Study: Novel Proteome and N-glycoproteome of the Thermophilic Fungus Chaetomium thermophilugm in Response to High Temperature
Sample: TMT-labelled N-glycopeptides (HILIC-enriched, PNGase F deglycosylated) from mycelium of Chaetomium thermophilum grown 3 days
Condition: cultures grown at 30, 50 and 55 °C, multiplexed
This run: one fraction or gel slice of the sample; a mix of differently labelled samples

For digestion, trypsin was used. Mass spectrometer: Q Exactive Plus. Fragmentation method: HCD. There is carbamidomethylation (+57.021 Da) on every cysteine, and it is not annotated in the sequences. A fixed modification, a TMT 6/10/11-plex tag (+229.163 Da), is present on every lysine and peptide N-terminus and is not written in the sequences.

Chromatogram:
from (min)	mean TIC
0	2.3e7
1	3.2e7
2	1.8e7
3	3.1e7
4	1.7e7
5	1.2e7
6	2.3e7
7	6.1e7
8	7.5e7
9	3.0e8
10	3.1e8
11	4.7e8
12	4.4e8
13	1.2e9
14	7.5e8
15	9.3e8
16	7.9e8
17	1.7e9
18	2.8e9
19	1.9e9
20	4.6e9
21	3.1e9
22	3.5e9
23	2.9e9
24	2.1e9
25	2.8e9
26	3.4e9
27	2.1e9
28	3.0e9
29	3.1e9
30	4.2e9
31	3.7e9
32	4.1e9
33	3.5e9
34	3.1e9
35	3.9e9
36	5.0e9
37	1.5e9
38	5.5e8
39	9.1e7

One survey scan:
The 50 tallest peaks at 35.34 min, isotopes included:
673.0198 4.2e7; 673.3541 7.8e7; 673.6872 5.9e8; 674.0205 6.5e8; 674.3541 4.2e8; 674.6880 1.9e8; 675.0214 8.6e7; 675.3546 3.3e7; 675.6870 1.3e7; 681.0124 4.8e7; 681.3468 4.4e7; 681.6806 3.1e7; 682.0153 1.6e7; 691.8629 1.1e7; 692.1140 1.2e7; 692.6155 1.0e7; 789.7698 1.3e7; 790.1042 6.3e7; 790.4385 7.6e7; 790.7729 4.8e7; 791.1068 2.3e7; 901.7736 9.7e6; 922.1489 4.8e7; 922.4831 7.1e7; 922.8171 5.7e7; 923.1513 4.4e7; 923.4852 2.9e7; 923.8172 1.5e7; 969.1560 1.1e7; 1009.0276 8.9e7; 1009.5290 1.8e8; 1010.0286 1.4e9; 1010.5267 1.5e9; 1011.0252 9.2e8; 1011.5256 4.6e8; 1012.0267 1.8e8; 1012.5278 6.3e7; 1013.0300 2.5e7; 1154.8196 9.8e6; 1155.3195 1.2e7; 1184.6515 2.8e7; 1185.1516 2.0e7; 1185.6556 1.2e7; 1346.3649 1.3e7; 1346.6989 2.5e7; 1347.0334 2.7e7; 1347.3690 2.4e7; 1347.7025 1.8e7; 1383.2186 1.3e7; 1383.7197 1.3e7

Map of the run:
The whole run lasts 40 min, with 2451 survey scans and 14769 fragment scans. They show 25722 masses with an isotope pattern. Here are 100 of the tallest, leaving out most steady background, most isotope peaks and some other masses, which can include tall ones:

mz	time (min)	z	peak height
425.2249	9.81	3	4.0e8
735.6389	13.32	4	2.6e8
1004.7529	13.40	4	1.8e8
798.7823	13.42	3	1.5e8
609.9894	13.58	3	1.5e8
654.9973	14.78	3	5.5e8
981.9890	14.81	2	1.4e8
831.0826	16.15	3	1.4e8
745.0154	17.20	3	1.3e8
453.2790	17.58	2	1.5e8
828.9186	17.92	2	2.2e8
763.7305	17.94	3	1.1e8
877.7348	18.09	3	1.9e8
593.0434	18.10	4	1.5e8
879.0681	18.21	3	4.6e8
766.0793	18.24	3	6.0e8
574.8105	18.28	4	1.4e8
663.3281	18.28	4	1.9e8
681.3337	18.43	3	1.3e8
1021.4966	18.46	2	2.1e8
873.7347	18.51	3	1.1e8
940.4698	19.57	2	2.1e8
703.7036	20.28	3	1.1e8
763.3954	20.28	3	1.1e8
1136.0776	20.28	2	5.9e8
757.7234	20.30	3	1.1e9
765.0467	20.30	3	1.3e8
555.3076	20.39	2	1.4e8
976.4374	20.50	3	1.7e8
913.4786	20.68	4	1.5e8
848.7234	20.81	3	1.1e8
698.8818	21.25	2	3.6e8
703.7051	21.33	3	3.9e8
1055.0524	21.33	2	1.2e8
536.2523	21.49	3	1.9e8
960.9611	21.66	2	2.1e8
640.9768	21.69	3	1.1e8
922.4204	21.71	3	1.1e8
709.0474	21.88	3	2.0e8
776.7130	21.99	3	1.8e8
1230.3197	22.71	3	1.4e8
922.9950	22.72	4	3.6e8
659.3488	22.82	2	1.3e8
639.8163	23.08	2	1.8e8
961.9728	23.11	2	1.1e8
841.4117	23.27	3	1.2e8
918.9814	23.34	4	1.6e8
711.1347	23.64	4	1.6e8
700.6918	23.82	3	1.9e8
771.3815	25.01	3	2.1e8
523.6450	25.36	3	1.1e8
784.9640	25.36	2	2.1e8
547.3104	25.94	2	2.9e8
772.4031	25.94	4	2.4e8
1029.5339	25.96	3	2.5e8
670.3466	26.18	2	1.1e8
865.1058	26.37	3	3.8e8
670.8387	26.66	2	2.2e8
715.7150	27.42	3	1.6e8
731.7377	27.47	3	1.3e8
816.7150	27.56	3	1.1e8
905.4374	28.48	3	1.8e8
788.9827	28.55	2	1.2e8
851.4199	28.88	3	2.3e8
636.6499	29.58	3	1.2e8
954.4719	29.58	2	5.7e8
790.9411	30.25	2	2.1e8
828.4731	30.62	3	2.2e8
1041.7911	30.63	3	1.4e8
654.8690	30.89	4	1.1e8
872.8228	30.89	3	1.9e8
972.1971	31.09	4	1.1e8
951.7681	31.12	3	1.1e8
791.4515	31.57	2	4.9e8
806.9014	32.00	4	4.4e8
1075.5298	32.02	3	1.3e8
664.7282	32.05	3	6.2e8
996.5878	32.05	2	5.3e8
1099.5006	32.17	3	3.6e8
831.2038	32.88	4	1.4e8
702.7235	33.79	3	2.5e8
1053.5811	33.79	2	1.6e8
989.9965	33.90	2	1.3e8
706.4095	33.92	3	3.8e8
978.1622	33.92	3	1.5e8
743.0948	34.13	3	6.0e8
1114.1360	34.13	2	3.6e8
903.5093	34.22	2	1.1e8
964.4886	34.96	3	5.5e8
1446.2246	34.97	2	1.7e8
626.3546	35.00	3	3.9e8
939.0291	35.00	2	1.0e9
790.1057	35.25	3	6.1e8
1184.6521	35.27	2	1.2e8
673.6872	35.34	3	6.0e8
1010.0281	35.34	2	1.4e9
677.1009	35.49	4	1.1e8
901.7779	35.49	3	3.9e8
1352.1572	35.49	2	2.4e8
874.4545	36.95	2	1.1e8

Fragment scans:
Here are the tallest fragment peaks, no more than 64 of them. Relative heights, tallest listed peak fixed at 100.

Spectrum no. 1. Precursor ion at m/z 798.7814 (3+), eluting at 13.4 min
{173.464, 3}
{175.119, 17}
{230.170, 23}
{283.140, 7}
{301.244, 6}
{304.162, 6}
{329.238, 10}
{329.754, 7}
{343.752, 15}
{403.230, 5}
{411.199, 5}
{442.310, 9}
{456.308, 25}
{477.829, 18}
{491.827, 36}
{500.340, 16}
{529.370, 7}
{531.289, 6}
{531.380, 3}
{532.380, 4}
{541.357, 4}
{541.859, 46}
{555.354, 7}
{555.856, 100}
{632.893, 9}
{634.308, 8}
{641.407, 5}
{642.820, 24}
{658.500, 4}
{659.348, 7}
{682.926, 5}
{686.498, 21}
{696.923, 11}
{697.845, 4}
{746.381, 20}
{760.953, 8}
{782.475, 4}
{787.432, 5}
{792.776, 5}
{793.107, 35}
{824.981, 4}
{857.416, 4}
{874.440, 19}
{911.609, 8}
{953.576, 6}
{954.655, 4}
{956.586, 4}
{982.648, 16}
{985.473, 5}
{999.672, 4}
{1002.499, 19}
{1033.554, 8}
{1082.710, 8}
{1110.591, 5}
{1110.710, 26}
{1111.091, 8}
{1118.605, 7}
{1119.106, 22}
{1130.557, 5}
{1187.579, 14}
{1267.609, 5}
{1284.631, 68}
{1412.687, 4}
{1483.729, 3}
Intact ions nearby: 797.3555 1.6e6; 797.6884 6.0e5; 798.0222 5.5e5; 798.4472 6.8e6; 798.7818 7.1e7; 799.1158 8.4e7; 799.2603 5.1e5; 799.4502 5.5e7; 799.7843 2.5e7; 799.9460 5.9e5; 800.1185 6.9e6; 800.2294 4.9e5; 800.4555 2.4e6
Marked peaks:
mz,ion
175.12,y(1)
304.16,y(2)
403.23,y(3)
531.29,y(4)
659.35,y(5)
746.38,y(6)
874.44,y(7)
1002.50,y(8)
1130.56,y(9)
1187.58,y(10)
1284.63,y(11)
642.82,y(11)^2
1412.69,y(12)
1483.73,y(13)
1033.55,y(16)^2
329.24,b(1)
686.50,b(2)
343.75,b(2)^2
911.61,b(4)
456.31,b(4)^2
982.65,b(5)
491.83,b(5)^2
1110.71,b(6)
555.86,b(6)^2
632.89,b(8)^2
696.92,b(9)^2
760.95,b(10)^2
824.98,b(11)^2
857.42,y(7)-NH3
985.47,y(8)-NH3
1267.61,y(11)-NH3
634.31,y(11)-NH3^2
697.85,y(12)-H2O^2
301.24,a(1)
658.50,a(2)
954.66,a(5)
1082.71,a(6)
792.78,prec-H2O^3
793.11,prec-NH3^3
283.14,internal QPG
411.20,internal QPGQ
230.17,cleaved tag
Peptide: VKPQAQPGQQQSQQVER
Match confidence: very high
Source protein: D-arabinitol dehydrogenase-like protein (CTHT_0013330, G0S1E7, Chaetomium thermophilum)

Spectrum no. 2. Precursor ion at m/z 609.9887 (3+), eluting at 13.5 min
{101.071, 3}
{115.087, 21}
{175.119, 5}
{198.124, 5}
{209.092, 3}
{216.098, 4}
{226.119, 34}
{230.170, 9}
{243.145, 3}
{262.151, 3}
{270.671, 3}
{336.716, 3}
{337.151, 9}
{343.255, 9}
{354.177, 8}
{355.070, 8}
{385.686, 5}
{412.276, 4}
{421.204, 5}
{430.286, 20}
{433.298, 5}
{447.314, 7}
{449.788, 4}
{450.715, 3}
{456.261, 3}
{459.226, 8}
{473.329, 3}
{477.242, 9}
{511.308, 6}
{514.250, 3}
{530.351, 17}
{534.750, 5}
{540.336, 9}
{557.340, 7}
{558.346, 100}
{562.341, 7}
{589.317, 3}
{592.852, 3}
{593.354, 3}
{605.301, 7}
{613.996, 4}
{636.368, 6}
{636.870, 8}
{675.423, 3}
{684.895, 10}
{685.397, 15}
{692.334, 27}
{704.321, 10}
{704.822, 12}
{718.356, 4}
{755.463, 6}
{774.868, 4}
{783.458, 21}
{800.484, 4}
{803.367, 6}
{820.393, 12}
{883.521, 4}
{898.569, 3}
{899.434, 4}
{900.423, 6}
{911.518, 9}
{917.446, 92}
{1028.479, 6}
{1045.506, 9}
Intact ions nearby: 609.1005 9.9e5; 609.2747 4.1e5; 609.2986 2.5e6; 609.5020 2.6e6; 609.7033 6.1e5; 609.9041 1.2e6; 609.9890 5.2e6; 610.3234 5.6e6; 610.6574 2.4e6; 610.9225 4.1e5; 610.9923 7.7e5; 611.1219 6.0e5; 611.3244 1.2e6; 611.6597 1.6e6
Marked peaks:
mz,ion
175.12,y(1)
262.15,y(2)
477.24,y(4)
605.30,y(5)
692.33,y(6)
820.39,y(7)
917.45,y(8)
459.23,y(8)^2
1045.51,y(9)
343.26,b(1)
430.29,b(2)
558.35,b(3)
783.46,b(5)
911.52,b(6)
803.37,y(7)-NH3
899.43,y(8)-H2O
900.42,y(8)-NH3
450.72,y(8)-NH3^2
1028.48,y(9)-NH3
514.25,y(9)-H2O^2
412.28,b(2)-H2O
540.34,b(3)-H2O
530.35,a(3)
755.46,a(5)
883.52,a(6)
198.12,internal QP-CO
216.10,internal SQ
226.12,internal QP
354.18,internal QPQ
101.07,imm. Q
230.17,cleaved tag
Peptide: LSQPQQPQSQSQSR
Match confidence: very high
Source protein: Uncharacterized protein (CTHT_0010920, G0S0R0, Chaetomium thermophilum)

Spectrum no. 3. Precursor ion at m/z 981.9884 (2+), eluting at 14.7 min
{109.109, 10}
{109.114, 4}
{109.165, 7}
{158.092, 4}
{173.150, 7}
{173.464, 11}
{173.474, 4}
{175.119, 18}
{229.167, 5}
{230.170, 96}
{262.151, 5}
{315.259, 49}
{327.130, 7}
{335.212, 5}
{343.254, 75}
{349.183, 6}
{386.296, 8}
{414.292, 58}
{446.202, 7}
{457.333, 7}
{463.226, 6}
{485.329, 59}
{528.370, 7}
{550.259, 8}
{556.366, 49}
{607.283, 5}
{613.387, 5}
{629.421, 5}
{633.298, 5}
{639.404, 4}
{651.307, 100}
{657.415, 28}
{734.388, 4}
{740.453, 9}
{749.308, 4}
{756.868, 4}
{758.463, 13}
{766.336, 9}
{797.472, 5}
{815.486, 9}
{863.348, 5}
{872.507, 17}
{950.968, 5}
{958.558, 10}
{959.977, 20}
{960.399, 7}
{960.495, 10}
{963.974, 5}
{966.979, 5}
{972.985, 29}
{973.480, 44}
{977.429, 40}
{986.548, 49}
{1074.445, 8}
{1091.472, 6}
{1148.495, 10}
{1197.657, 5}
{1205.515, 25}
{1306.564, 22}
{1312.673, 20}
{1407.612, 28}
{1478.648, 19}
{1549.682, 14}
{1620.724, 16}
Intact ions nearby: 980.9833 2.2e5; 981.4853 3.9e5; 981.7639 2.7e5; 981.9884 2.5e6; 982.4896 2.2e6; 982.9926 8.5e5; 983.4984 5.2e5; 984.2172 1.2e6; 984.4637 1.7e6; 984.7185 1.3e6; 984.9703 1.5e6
Marked peaks:
mz,ion
175.12,y(1)
262.15,y(2)
349.18,y(3)
463.23,y(4)
550.26,y(5)
651.31,y(6)
766.34,y(7)
977.43,y(9)
1091.47,y(10)
1148.50,y(11)
1205.52,y(12)
1306.56,y(13)
1407.61,y(14)
1478.65,y(15)
1549.68,y(16)
1620.72,y(17)
343.25,b(1)
414.29,b(2)
485.33,b(3)
556.37,b(4)
657.42,b(5)
758.46,b(6)
815.49,b(7)
872.51,b(8)
986.55,b(9)
1312.67,b(12)
158.09,y(1)-NH3
446.20,y(4)-NH3
633.30,y(6)-H2O
749.31,y(7)-NH3
863.35,y(8)-NH3
960.40,y(9)-NH3
1074.45,y(10)-NH3
639.40,b(5)-H2O
740.45,b(6)-H2O
797.47,b(7)-H2O
315.26,a(1)
386.30,a(2)
457.33,a(3)
528.37,a(4)
629.42,a(5)
958.56,a(9)
972.99,prec-H2O^2
973.48,prec-NH3^2
327.13,internal PND
230.17,cleaved tag
Peptide: IAAATTGGNPNDTSNSSR
Match confidence: very high
Source protein: 3-hydroxybutyryl-CoA dehydrogenase-like protein (CTHT_0029120, G0S824, Chaetomium thermophilum)

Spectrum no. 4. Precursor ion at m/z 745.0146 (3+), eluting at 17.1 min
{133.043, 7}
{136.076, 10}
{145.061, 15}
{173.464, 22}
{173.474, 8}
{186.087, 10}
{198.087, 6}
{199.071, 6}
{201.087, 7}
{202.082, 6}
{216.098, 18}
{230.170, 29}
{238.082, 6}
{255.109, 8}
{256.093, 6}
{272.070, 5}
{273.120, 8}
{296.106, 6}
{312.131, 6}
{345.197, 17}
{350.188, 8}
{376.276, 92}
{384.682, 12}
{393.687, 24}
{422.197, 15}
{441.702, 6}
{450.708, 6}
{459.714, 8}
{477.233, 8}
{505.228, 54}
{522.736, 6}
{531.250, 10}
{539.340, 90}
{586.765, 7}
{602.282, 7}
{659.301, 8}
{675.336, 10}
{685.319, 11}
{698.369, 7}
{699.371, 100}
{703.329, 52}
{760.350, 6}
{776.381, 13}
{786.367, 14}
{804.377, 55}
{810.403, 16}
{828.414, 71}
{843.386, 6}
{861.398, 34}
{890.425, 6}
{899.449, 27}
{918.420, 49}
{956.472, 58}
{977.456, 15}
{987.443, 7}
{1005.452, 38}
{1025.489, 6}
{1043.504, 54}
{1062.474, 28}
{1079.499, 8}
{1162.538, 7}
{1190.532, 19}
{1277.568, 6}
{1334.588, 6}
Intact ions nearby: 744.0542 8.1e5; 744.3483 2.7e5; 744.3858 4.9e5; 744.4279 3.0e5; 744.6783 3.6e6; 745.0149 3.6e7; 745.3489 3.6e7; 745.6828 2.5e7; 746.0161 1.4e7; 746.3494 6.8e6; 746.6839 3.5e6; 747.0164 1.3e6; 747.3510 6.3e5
Marked peaks:
mz,ion
376.28,y(1)
539.34,y(2)
699.37,y(3)
350.19,y(3)^2
828.41,y(4)
899.45,y(5)
956.47,y(6)
1043.50,y(7)
345.20,b(1)
505.23,b(2)
602.28,b(3)
703.33,b(4)
804.38,b(5)
861.40,b(6)
918.42,b(7)
1005.45,b(8)
1062.47,b(9)
1190.53,b(10)
1277.57,b(11)
1334.59,b(12)
810.40,y(4)-H2O
1025.49,y(7)-H2O
685.32,b(4)-H2O
786.37,b(5)-H2O
843.39,b(6)-H2O
987.44,b(8)-H2O
477.23,a(2)
675.34,a(4)
776.38,a(5)
890.43,a(7)
977.46,a(8)
1162.54,a(10)
145.06,internal GS
186.09,internal GQ
198.09,internal QS-H2O
201.09,internal AE
202.08,internal GGS
216.10,internal QS
255.11,internal SGQ-H2O
273.12,internal SGQ
133.04,imm. C(cam)
136.08,imm. Y
230.17,cleaved tag
Peptide: DCPTTGGSGQSGAECYK
Match confidence: very high
Source protein: DNA-binding protein hexbp-like protein (CTHT_0063610, G0SEG0, Chaetomium thermophilum)

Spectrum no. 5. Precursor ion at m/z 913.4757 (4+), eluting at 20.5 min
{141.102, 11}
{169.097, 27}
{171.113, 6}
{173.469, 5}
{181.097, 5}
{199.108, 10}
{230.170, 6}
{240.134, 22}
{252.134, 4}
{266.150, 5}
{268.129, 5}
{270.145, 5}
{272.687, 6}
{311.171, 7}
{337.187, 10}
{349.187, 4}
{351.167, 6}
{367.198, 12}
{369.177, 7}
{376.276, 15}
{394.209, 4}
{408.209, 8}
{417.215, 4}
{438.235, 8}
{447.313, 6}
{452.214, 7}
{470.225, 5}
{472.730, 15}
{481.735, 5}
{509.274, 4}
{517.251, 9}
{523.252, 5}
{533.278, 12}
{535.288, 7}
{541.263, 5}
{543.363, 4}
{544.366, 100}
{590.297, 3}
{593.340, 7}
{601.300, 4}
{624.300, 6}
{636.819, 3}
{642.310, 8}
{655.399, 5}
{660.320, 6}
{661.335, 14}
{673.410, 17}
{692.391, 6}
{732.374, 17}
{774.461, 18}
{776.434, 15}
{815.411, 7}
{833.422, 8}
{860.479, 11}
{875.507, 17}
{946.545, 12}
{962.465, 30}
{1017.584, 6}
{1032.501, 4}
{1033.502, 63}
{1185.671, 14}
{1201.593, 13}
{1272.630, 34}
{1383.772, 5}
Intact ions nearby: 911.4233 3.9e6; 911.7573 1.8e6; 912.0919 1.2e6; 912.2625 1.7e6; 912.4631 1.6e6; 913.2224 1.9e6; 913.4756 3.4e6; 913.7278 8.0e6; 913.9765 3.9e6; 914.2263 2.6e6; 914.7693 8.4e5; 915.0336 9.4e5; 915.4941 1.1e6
Marked peaks:
mz,ion
376.28,y(1)
447.31,y(2)
544.37,y(3)
272.69,y(3)^2
673.41,y(4)
774.46,y(5)
875.51,y(6)
946.55,y(7)
1017.58,y(8)
1185.67,y(10)
593.34,y(10)^2
1383.77,y(12)
692.39,y(12)^2
776.43,y(14)^2
860.48,y(16)^2
533.28,b(3)
590.30,b(4)
661.34,b(5)
732.37,b(6)
833.42,b(7)
962.47,b(8)
1033.50,b(9)
1201.59,b(11)
1272.63,b(12)
655.40,y(4)-H2O
815.41,b(7)-H2O
141.10,internal AP-CO
169.10,internal AP
171.11,internal PT-CO
181.10,internal PT-H2O
199.11,internal PT
240.13,internal APA
252.13,internal APT-H2O
266.15,internal PAP
270.15,internal APT
311.17,internal APAA
337.19,internal PAAP
367.20,internal TPAP
369.18,internal EAPA
438.24,internal PAAPT
509.27,internal PTPAAA
535.29,internal PAPAPT
230.17,cleaved tag
Peptide: STDGAATEAPAAPTSTTATPAPAPTPAAATTEPAK
Match confidence: very high
Source protein: PH domain-containing protein (CTHT_0043960, G0S8Z2, Chaetomium thermophilum)

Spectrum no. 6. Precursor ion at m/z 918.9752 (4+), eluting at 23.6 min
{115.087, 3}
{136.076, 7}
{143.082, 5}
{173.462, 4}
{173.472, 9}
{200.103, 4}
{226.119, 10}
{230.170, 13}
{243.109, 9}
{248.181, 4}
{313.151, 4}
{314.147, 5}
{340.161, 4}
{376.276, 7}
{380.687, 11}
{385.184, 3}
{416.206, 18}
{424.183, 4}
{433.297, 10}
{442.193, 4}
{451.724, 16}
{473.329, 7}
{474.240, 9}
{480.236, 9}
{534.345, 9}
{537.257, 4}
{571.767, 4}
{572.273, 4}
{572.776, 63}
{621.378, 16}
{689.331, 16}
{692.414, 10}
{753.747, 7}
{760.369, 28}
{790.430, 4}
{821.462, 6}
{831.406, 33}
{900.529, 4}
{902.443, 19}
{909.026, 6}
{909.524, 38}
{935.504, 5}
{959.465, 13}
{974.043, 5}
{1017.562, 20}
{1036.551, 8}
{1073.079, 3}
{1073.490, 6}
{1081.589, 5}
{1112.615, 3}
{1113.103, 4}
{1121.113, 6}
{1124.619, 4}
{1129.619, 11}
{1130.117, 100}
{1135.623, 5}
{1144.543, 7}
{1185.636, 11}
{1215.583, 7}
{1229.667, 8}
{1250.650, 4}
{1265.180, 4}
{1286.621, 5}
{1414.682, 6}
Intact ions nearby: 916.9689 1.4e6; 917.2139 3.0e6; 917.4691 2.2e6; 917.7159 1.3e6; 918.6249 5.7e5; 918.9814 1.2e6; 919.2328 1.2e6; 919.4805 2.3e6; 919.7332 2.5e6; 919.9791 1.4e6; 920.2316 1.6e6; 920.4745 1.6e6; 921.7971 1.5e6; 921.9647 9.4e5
Marked peaks:
mz,ion
376.28,y(1)
433.30,y(2)
534.35,y(3)
621.38,y(4)
692.41,y(5)
821.46,y(6)
935.50,y(7)
1036.55,y(8)
1135.62,y(9)
1250.65,y(10)
909.52,y(13)^2
974.04,y(14)^2
1017.56,y(15)^2
1081.59,y(16)^2
1130.12,y(17)^2
753.75,y(17)^3
1229.67,y(19)^2
1265.18,y(20)^2
474.24,b(2)
689.33,b(5)
760.37,b(6)
831.41,b(7)
902.44,b(8)
959.47,b(9)
1144.54,b(11)
1215.58,b(12)
1286.62,b(13)
1414.68,b(14)
1073.08,y(16)-NH3^2
1121.11,y(17)-H2O^2
1185.64,y(18)-NH3^2
115.09,internal AA-CO
143.08,internal AA
200.10,internal AQ
226.12,internal QP
243.11,internal AGN
313.15,internal PQS
314.15,internal AAGN
442.19,internal PQSE
230.17,cleaved tag
Peptide: EDSGAAAAGNAAAQPQSEPLKDVTNEASTGK
Match confidence: very high
Source protein: RRM domain-containing protein (CTHT_0034440, G0S6C7, Chaetomium thermophilum)

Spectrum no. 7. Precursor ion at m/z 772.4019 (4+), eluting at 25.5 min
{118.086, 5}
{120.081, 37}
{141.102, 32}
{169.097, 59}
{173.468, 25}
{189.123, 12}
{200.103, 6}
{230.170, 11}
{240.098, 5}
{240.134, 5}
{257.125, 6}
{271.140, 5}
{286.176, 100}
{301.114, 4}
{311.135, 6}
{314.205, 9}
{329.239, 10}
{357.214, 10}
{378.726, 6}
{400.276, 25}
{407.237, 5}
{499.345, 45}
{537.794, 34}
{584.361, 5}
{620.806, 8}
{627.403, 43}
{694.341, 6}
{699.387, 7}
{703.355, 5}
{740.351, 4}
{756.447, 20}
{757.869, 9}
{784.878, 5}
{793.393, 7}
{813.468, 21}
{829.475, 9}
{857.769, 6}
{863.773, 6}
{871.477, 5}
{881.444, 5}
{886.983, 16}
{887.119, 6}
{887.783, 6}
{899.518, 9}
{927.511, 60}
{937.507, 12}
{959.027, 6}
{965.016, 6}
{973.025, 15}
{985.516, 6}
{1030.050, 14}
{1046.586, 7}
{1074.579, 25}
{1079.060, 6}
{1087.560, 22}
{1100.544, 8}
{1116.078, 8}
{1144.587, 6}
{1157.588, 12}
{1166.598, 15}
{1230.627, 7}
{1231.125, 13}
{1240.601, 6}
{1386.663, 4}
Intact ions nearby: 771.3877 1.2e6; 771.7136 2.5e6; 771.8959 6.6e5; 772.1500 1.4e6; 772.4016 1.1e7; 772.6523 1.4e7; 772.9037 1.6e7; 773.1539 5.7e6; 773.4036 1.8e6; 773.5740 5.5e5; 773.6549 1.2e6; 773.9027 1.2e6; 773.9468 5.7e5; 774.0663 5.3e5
Marked peaks:
mz,ion
118.09,y(1)
189.12,y(2)
286.18,y(3)
357.21,y(4)
329.24,b(1)
400.28,b(2)
499.35,b(3)
627.40,b(4)
756.45,b(5)
813.47,b(6)
927.51,b(7)
1074.58,b(8)
829.48,b(11)^2
886.98,b(12)^2
937.51,b(13)^2
973.03,b(14)^2
1030.05,b(15)^2
1087.56,b(16)^2
1116.08,b(17)^2
1166.60,b(18)^2
1230.63,b(19)^2
1157.59,b(18)-H2O^2
899.52,a(7)
1046.59,a(8)
141.10,internal AP-CO
169.10,internal AP
200.10,internal QA
240.13,internal AAP
257.13,internal QQ
271.14,internal QAA
301.11,internal EGN
584.36,internal PEK
699.39,internal PEKD
871.48,internal PEKDTA
120.08,imm. F
230.17,cleaved tag
1231.13,b(19)^2 13C
Peptide: VAVQEGNFPEKDTANN[+0.9840]GTQQAAAPAV
Match confidence: high
Source protein: Uncharacterized protein (CTHT_0013550, G0S1G8, Chaetomium thermophilum)

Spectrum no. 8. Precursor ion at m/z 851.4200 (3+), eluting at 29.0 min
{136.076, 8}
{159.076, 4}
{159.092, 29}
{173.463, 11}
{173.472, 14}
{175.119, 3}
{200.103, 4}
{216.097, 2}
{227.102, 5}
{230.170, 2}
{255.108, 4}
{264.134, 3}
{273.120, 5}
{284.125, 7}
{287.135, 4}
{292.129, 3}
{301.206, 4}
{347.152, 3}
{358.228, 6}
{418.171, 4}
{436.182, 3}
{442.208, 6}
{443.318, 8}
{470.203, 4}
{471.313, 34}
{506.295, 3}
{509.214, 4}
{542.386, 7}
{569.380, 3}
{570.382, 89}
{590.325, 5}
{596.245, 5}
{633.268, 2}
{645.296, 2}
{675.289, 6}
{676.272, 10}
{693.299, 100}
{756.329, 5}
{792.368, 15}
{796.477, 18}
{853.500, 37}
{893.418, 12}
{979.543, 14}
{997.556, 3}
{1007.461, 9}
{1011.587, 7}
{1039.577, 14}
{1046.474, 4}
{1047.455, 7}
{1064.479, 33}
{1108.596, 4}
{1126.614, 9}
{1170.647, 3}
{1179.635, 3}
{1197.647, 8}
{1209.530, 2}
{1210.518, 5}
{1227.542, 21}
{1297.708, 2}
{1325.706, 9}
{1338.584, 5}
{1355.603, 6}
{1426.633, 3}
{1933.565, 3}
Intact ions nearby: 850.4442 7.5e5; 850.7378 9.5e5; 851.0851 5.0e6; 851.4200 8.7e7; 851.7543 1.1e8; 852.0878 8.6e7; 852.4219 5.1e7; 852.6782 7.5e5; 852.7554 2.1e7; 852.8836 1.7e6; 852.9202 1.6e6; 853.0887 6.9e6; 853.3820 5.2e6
Marked peaks:
mz,ion
175.12,y(1)
509.21,y(4)
255.11,y(4)^2
596.25,y(5)
693.30,y(6)
347.15,y(6)^2
792.37,y(7)
893.42,y(8)
1007.46,y(9)
1064.48,y(10)
1227.54,y(11)
1355.60,y(12)
1426.63,y(13)
301.21,b(1)
358.23,b(2)
471.31,b(3)
570.38,b(4)
796.48,b(6)
853.50,b(7)
1039.58,b(8)
1126.61,b(9)
1197.65,b(10)
1325.71,b(11)
675.29,y(6)-H2O
676.27,y(6)-NH3
1046.47,y(10)-H2O
1047.46,y(10)-NH3
1209.53,y(11)-H2O
1210.52,y(11)-NH3
1338.58,y(12)-NH3
1108.60,b(9)-H2O
1179.64,b(10)-H2O
443.32,a(3)
542.39,a(4)
1011.59,a(8)
1297.71,a(11)
159.08,internal SA
200.10,internal AQ
216.10,internal NT
227.10,internal PE
264.13,internal QY-CO
273.12,internal GNT
284.13,internal PEG
287.14,internal SAQ
292.13,internal QY
436.18,internal YGNT
470.20,internal PEGW
136.08,imm. Y
159.09,imm. W
230.17,cleaved tag
Peptide: AGIVPEGWSAQYGNTVPSSCSR
Match confidence: very high
Source protein: Glucoamylase (CTHT_0002240, G0RZA2, Chaetomium thermophilum)

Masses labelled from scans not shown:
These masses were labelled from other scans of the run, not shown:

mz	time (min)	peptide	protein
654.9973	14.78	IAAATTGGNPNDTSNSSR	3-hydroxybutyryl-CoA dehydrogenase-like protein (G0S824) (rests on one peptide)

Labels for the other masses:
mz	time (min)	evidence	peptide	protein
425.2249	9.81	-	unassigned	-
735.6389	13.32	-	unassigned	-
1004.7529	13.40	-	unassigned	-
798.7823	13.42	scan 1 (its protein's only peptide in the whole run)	VKPQAQPGQQQSQQVER	D-arabinitol dehydrogenase-like protein (G0S1E7) (rests on one peptide)
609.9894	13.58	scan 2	LSQPQQPQSQSQSR	Uncharacterized protein (G0S0R0)
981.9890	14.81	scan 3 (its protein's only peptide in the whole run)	IAAATTGGNPNDTSNSSR	3-hydroxybutyryl-CoA dehydrogenase-like protein (G0S824) (rests on one peptide)
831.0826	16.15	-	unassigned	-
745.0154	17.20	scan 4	DCPTTGGSGQSGAECYK	DNA-binding protein hexbp-like protein (G0SEG0)
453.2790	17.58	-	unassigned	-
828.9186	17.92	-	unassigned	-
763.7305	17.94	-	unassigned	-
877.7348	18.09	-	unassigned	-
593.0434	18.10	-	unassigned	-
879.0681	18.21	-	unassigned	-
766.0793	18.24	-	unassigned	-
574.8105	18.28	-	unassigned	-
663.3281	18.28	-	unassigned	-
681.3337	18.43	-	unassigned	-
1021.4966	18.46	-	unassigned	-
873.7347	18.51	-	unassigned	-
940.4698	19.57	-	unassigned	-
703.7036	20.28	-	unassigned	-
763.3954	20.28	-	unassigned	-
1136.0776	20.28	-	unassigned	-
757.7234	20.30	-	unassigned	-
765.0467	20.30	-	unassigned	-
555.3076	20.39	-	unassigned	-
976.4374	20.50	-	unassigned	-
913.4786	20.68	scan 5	STDGAATEAPAAPTSTTATPAPAPTPAAATTEPAK	PH domain-containing protein (G0S8Z2)
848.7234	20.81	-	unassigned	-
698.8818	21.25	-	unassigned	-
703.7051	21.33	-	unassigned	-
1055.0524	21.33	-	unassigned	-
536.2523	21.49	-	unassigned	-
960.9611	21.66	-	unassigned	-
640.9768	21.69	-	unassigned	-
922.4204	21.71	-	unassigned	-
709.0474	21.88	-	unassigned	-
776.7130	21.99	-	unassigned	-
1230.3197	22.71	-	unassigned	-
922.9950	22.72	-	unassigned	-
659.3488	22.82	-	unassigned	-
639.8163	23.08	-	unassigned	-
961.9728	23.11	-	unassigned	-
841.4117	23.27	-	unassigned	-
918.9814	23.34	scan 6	EDSGAAAAGNAAAQPQSEPLKDVTNEASTGK	RRM domain-containing protein (G0S6C7)
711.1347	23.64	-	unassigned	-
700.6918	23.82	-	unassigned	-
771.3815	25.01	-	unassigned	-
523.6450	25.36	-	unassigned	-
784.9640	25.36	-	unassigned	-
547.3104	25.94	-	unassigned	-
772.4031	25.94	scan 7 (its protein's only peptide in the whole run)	VAVQEGNFPEKDTANN[+0.9840]GTQQAAAPAV	Uncharacterized protein (G0S1G8) (rests on one peptide)
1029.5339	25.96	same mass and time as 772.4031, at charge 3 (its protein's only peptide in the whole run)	VAVQEGNFPEKDTANN[+0.9840]GTQQAAAPAV	Uncharacterized protein (G0S1G8) (rests on one peptide)
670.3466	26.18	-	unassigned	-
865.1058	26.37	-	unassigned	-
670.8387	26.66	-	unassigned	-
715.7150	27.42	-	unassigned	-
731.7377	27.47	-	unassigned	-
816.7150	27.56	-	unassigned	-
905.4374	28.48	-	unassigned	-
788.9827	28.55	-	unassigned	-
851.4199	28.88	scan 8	AGIVPEGWSAQYGNTVPSSCSR	Glucoamylase (G0RZA2)
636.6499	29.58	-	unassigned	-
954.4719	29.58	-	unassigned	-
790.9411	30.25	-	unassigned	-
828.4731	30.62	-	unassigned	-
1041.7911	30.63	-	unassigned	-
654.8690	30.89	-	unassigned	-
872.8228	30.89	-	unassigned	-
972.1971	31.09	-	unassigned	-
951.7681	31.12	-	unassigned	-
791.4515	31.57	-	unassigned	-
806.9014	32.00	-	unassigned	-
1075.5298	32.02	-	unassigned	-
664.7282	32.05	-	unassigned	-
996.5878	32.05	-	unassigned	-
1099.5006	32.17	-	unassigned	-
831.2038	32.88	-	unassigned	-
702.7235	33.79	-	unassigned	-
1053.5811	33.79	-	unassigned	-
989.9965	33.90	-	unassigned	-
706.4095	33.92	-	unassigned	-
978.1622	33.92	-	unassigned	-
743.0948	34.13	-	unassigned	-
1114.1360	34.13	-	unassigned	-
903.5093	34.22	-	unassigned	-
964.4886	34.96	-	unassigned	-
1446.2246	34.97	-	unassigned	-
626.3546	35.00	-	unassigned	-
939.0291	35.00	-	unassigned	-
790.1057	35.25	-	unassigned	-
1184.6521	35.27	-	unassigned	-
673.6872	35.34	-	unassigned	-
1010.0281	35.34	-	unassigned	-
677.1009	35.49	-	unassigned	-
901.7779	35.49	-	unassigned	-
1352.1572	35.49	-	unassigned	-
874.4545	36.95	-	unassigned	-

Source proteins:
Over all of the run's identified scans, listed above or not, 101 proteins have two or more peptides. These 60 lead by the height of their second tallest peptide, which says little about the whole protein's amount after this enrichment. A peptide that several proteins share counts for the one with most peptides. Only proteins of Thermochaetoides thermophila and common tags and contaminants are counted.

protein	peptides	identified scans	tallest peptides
Glucoamylase (CTHT_0002240, G0RZA2, Chaetomium thermophilum)	12	38	2.3e8 3.6e7 2.6e7
LisH domain-containing protein (CTHT_0047260, G0S9V0, Chaetomium thermophilum)	6	20	3.1e7 3.0e7 1.6e7
RRM domain-containing protein (CTHT_0034440, G0S6C7, Chaetomium thermophilum)	7	15	1.6e8 2.8e7 2.2e6
Keratin, type II cytoskeletal 1 (KRT1, P04264, Homo sapiens), a common contaminant	3	7	5.1e7 2.6e7 3.7e5
LysM domain-containing protein (CTHT_0025200, G0S5W8, Chaetomium thermophilum)	7	13	4.2e7 1.9e7 9.3e6
SAP domain-containing protein (CTHT_0068190, G0SH02, Chaetomium thermophilum)	2	6	4.4e7 1.4e7
Glucanase (CTHT_0031000, G0S477, Chaetomium thermophilum)	19	44	4.0e7 1.3e7 1.2e7
LsmAD domain-containing protein (CTHT_0015730, G0S224, Chaetomium thermophilum)	3	8	1.9e7 1.3e7 7.6e6
Translation initiation factor 4B-like protein (CTHT_0026950, G0S6U9, Chaetomium thermophilum)	2	7	9.3e7 1.0e7
Uncharacterized protein (CTHT_0057500, G0SCJ9, Chaetomium thermophilum)	2	4	2.0e7 7.7e6
Uncharacterized protein (CTHT_0011520, G0S0W9, Chaetomium thermophilum)	7	17	1.7e7 7.2e6 3.3e6
lytic cellulose monooxygenase (C4-dehydrogenating) (CTHT_0022130, G0S408, Chaetomium thermophilum)	3	6	1.2e7 6.9e6 2.4e6
Putative woronin body protein (CTHT_0014000, G0S1L2, Chaetomium thermophilum)	5	7	1.1e7 6.2e6 3.2e6
C2H2-type domain-containing protein (CTHT_0063690, G0SEG7, Chaetomium thermophilum)	2	7	1.0e7 6.0e6
EDC4-like protein pdc1 beta-propeller domain-containing protein (CTHT_0007720, G0RYS4, Chaetomium thermophilum)	2	7	7.0e6 5.5e6
RNA polymerase II degradation factor 1 (CTHT_0035110, G0S6P4, Chaetomium thermophilum)	6	12	7.8e7 5.3e6 4.3e6
Heat shock protein 70-like protein (CTHT_0007430, G0RYP6, Chaetomium thermophilum)	6	7	7.4e6 4.6e6 2.8e6
Uncharacterized protein (CTHT_0046680, G0S9Q0, Chaetomium thermophilum)	2	4	7.2e6 4.3e6
E3 ubiquitin-protein ligase RSP5 (RSP5, G0S9J5, Chaetomium thermophilum)	2	4	5.5e6 4.1e6
Rab GDP dissociation inhibitor (CTHT_0029670, G0S8F2, Chaetomium thermophilum)	2	8	9.3e7 4.0e6
MIF4G domain-containing protein (CTHT_0071550, G0SFP0, Chaetomium thermophilum)	2	5	9.2e6 3.8e6
Bromo domain-containing protein (CTHT_0038800, G0S8N9, Chaetomium thermophilum)	2	3	6.0e6 3.8e6
Uncharacterized protein (CTHT_0006400, G0RYE4, Chaetomium thermophilum)	3	6	3.8e6 3.3e6 2.8e6
Class E vacuolar protein-sorting machinery protein HSE1 (CTHT_0042300, G0SAH4, Chaetomium thermophilum)	2	7	4.7e6 3.2e6
Nucleoside diphosphate kinase (CTHT_0064950, G0SG41, Chaetomium thermophilum)	4	4	9.6e6 3.2e6 1.7e6
Peptidase A1 domain-containing protein (CTHT_0021410, G0S3I8, Chaetomium thermophilum)	2	5	3.9e6 3.1e6
Uncharacterized protein (CTHT_0040850, G0SA34, Chaetomium thermophilum)	2	5	9.5e6 2.9e6
Putative pab1-binding protein (CTHT_0061050, G0SF74, Chaetomium thermophilum)	2	2	1.1e7 2.8e6
GTPase-activator protein for rho-like GTPases-like protein (CTHT_0057270, G0SCH7, Chaetomium thermophilum)	3	4	3.5e6 2.7e6 4.5e5
Uncharacterized protein (CTHT_0010920, G0S0R0, Chaetomium thermophilum)	2	4	1.5e8 2.7e6
Uncharacterized protein (CTHT_0057340, G0SCI4, Chaetomium thermophilum)	2	4	1.1e7 2.6e6
Putative cell fusion protein (CTHT_0014600, G0S1S1, Chaetomium thermophilum)	2	3	3.9e6 2.6e6
glucan endo-1,3-beta-D-glucosidase (CTHT_0003990, G0RZS2, Chaetomium thermophilum)	2	3	3.1e6 2.6e6
Uncharacterized protein (CTHT_0055610, G0SC21, Chaetomium thermophilum)	2	2	1.5e7 2.6e6
RNB domain-containing protein (CTHT_0027950, G0S7F4, Chaetomium thermophilum)	3	9	1.4e7 2.5e6 6.5e5
Mitochondrial heat shock protein 60-like protein (CTHT_0006080, G0RYB3, Chaetomium thermophilum)	4	4	3.3e6 2.5e6 1.7e6
SANT SWI3, ADA2, N-coR and TFIIIB'' DNA-binding domain-containing protein (CTHT_0072500, G0SFX6, Chaetomium thermophilum)	2	4	8.1e6 2.5e6
Nucleoporin NUP152 (NUP152, G0SDP9, Chaetomium thermophilum)	2	4	1.7e7 2.4e6
Putative calcium ion binding protein (CTHT_0015240, G0S1Y0, Chaetomium thermophilum)	2	3	4.1e6 2.4e6
Polyadenylate-binding protein (CTHT_0042990, G0SAP2, Chaetomium thermophilum)	4	10	1.1e7 2.3e6 9.4e5
Glyceraldehyde-3-phosphate dehydrogenase (CTHT_0004880, G0RXZ8, Chaetomium thermophilum)	6	6	4.0e6 2.3e6 1.7e6
Dolichyl-phosphate-mannose--protein mannosyltransferase (CTHT_0008630, G0S039, Chaetomium thermophilum)	2	10	2.6e7 2.2e6
Beta-xylanase (CTHT_0050050, G0SBF1, Chaetomium thermophilum)	2	3	1.4e7 2.2e6
non-specific serine/threonine protein kinase (CTHT_0045140, G0S9A6, Chaetomium thermophilum)	2	9	8.5e7 2.1e6
Uncharacterized protein (CTHT_0055160, G0SBX7, Chaetomium thermophilum)	4	6	3.5e6 2.1e6 6.5e5
Protein-lysine N-methyltransferase EFM4 (EFM4, G0S6J0, Chaetomium thermophilum)	4	5	2.5e6 2.0e6 1.1e6
GYF domain-containing protein (CTHT_0064880, G0SG34, Chaetomium thermophilum)	3	5	4.6e6 1.8e6 0
Nucleoporin NIC96 (NIC96, G0S024, Chaetomium thermophilum)	3	5	3.8e6 1.7e6 1.2e6
lytic cellulose monooxygenase (C4-dehydrogenating) (CTHT_0000930, G0RYX6, Chaetomium thermophilum)	3	3	2.1e6 1.7e6 9.1e5
Transcription initiation factor TFIID subunit-like protein (CTHT_0068280, G0SH10, Chaetomium thermophilum)	2	2	5.4e6 1.7e6
DNA-binding protein hexbp-like protein (CTHT_0063610, G0SEG0, Chaetomium thermophilum)	2	12	1.3e8 1.6e6
Keratin, type I cytoskeletal 9 (KRT9, P35527, Homo sapiens), a common contaminant	2	11	6.8e7 1.6e6
Glucanase (CTHT_0050750, G0SD43, Chaetomium thermophilum)	4	4	2.9e6 1.6e6 0
Uncharacterized protein (CTHT_0000880, G0RYX1, Chaetomium thermophilum)	2	4	1.9e7 1.6e6
Uncharacterized protein (CTHT_0039320, G0S3Y5, Chaetomium thermophilum)	2	5	3.1e7 1.5e6
Keratin, type II cytoskeletal 2 epidermal (KRT2, P35908, Homo sapiens), a common contaminant	3	4	7.2e6 1.5e6 9.5e5
PH domain-containing protein (CTHT_0043960, G0S8Z2, Chaetomium thermophilum)	3	9	1.5e8 1.4e6 0
PSP1 C-terminal domain-containing protein (CTHT_0002170, G0RZ95, Chaetomium thermophilum)	3	4	2.3e6 1.4e6 1.3e6
Putative SCP160 protein (CTHT_0044100, G0S906, Chaetomium thermophilum)	2	4	1.9e6 1.4e6
Probable alpha/beta-glucosidase agdC (CTHT_0050770, G0SD45, Chaetomium thermophilum)	2	2	2.1e6 1.4e6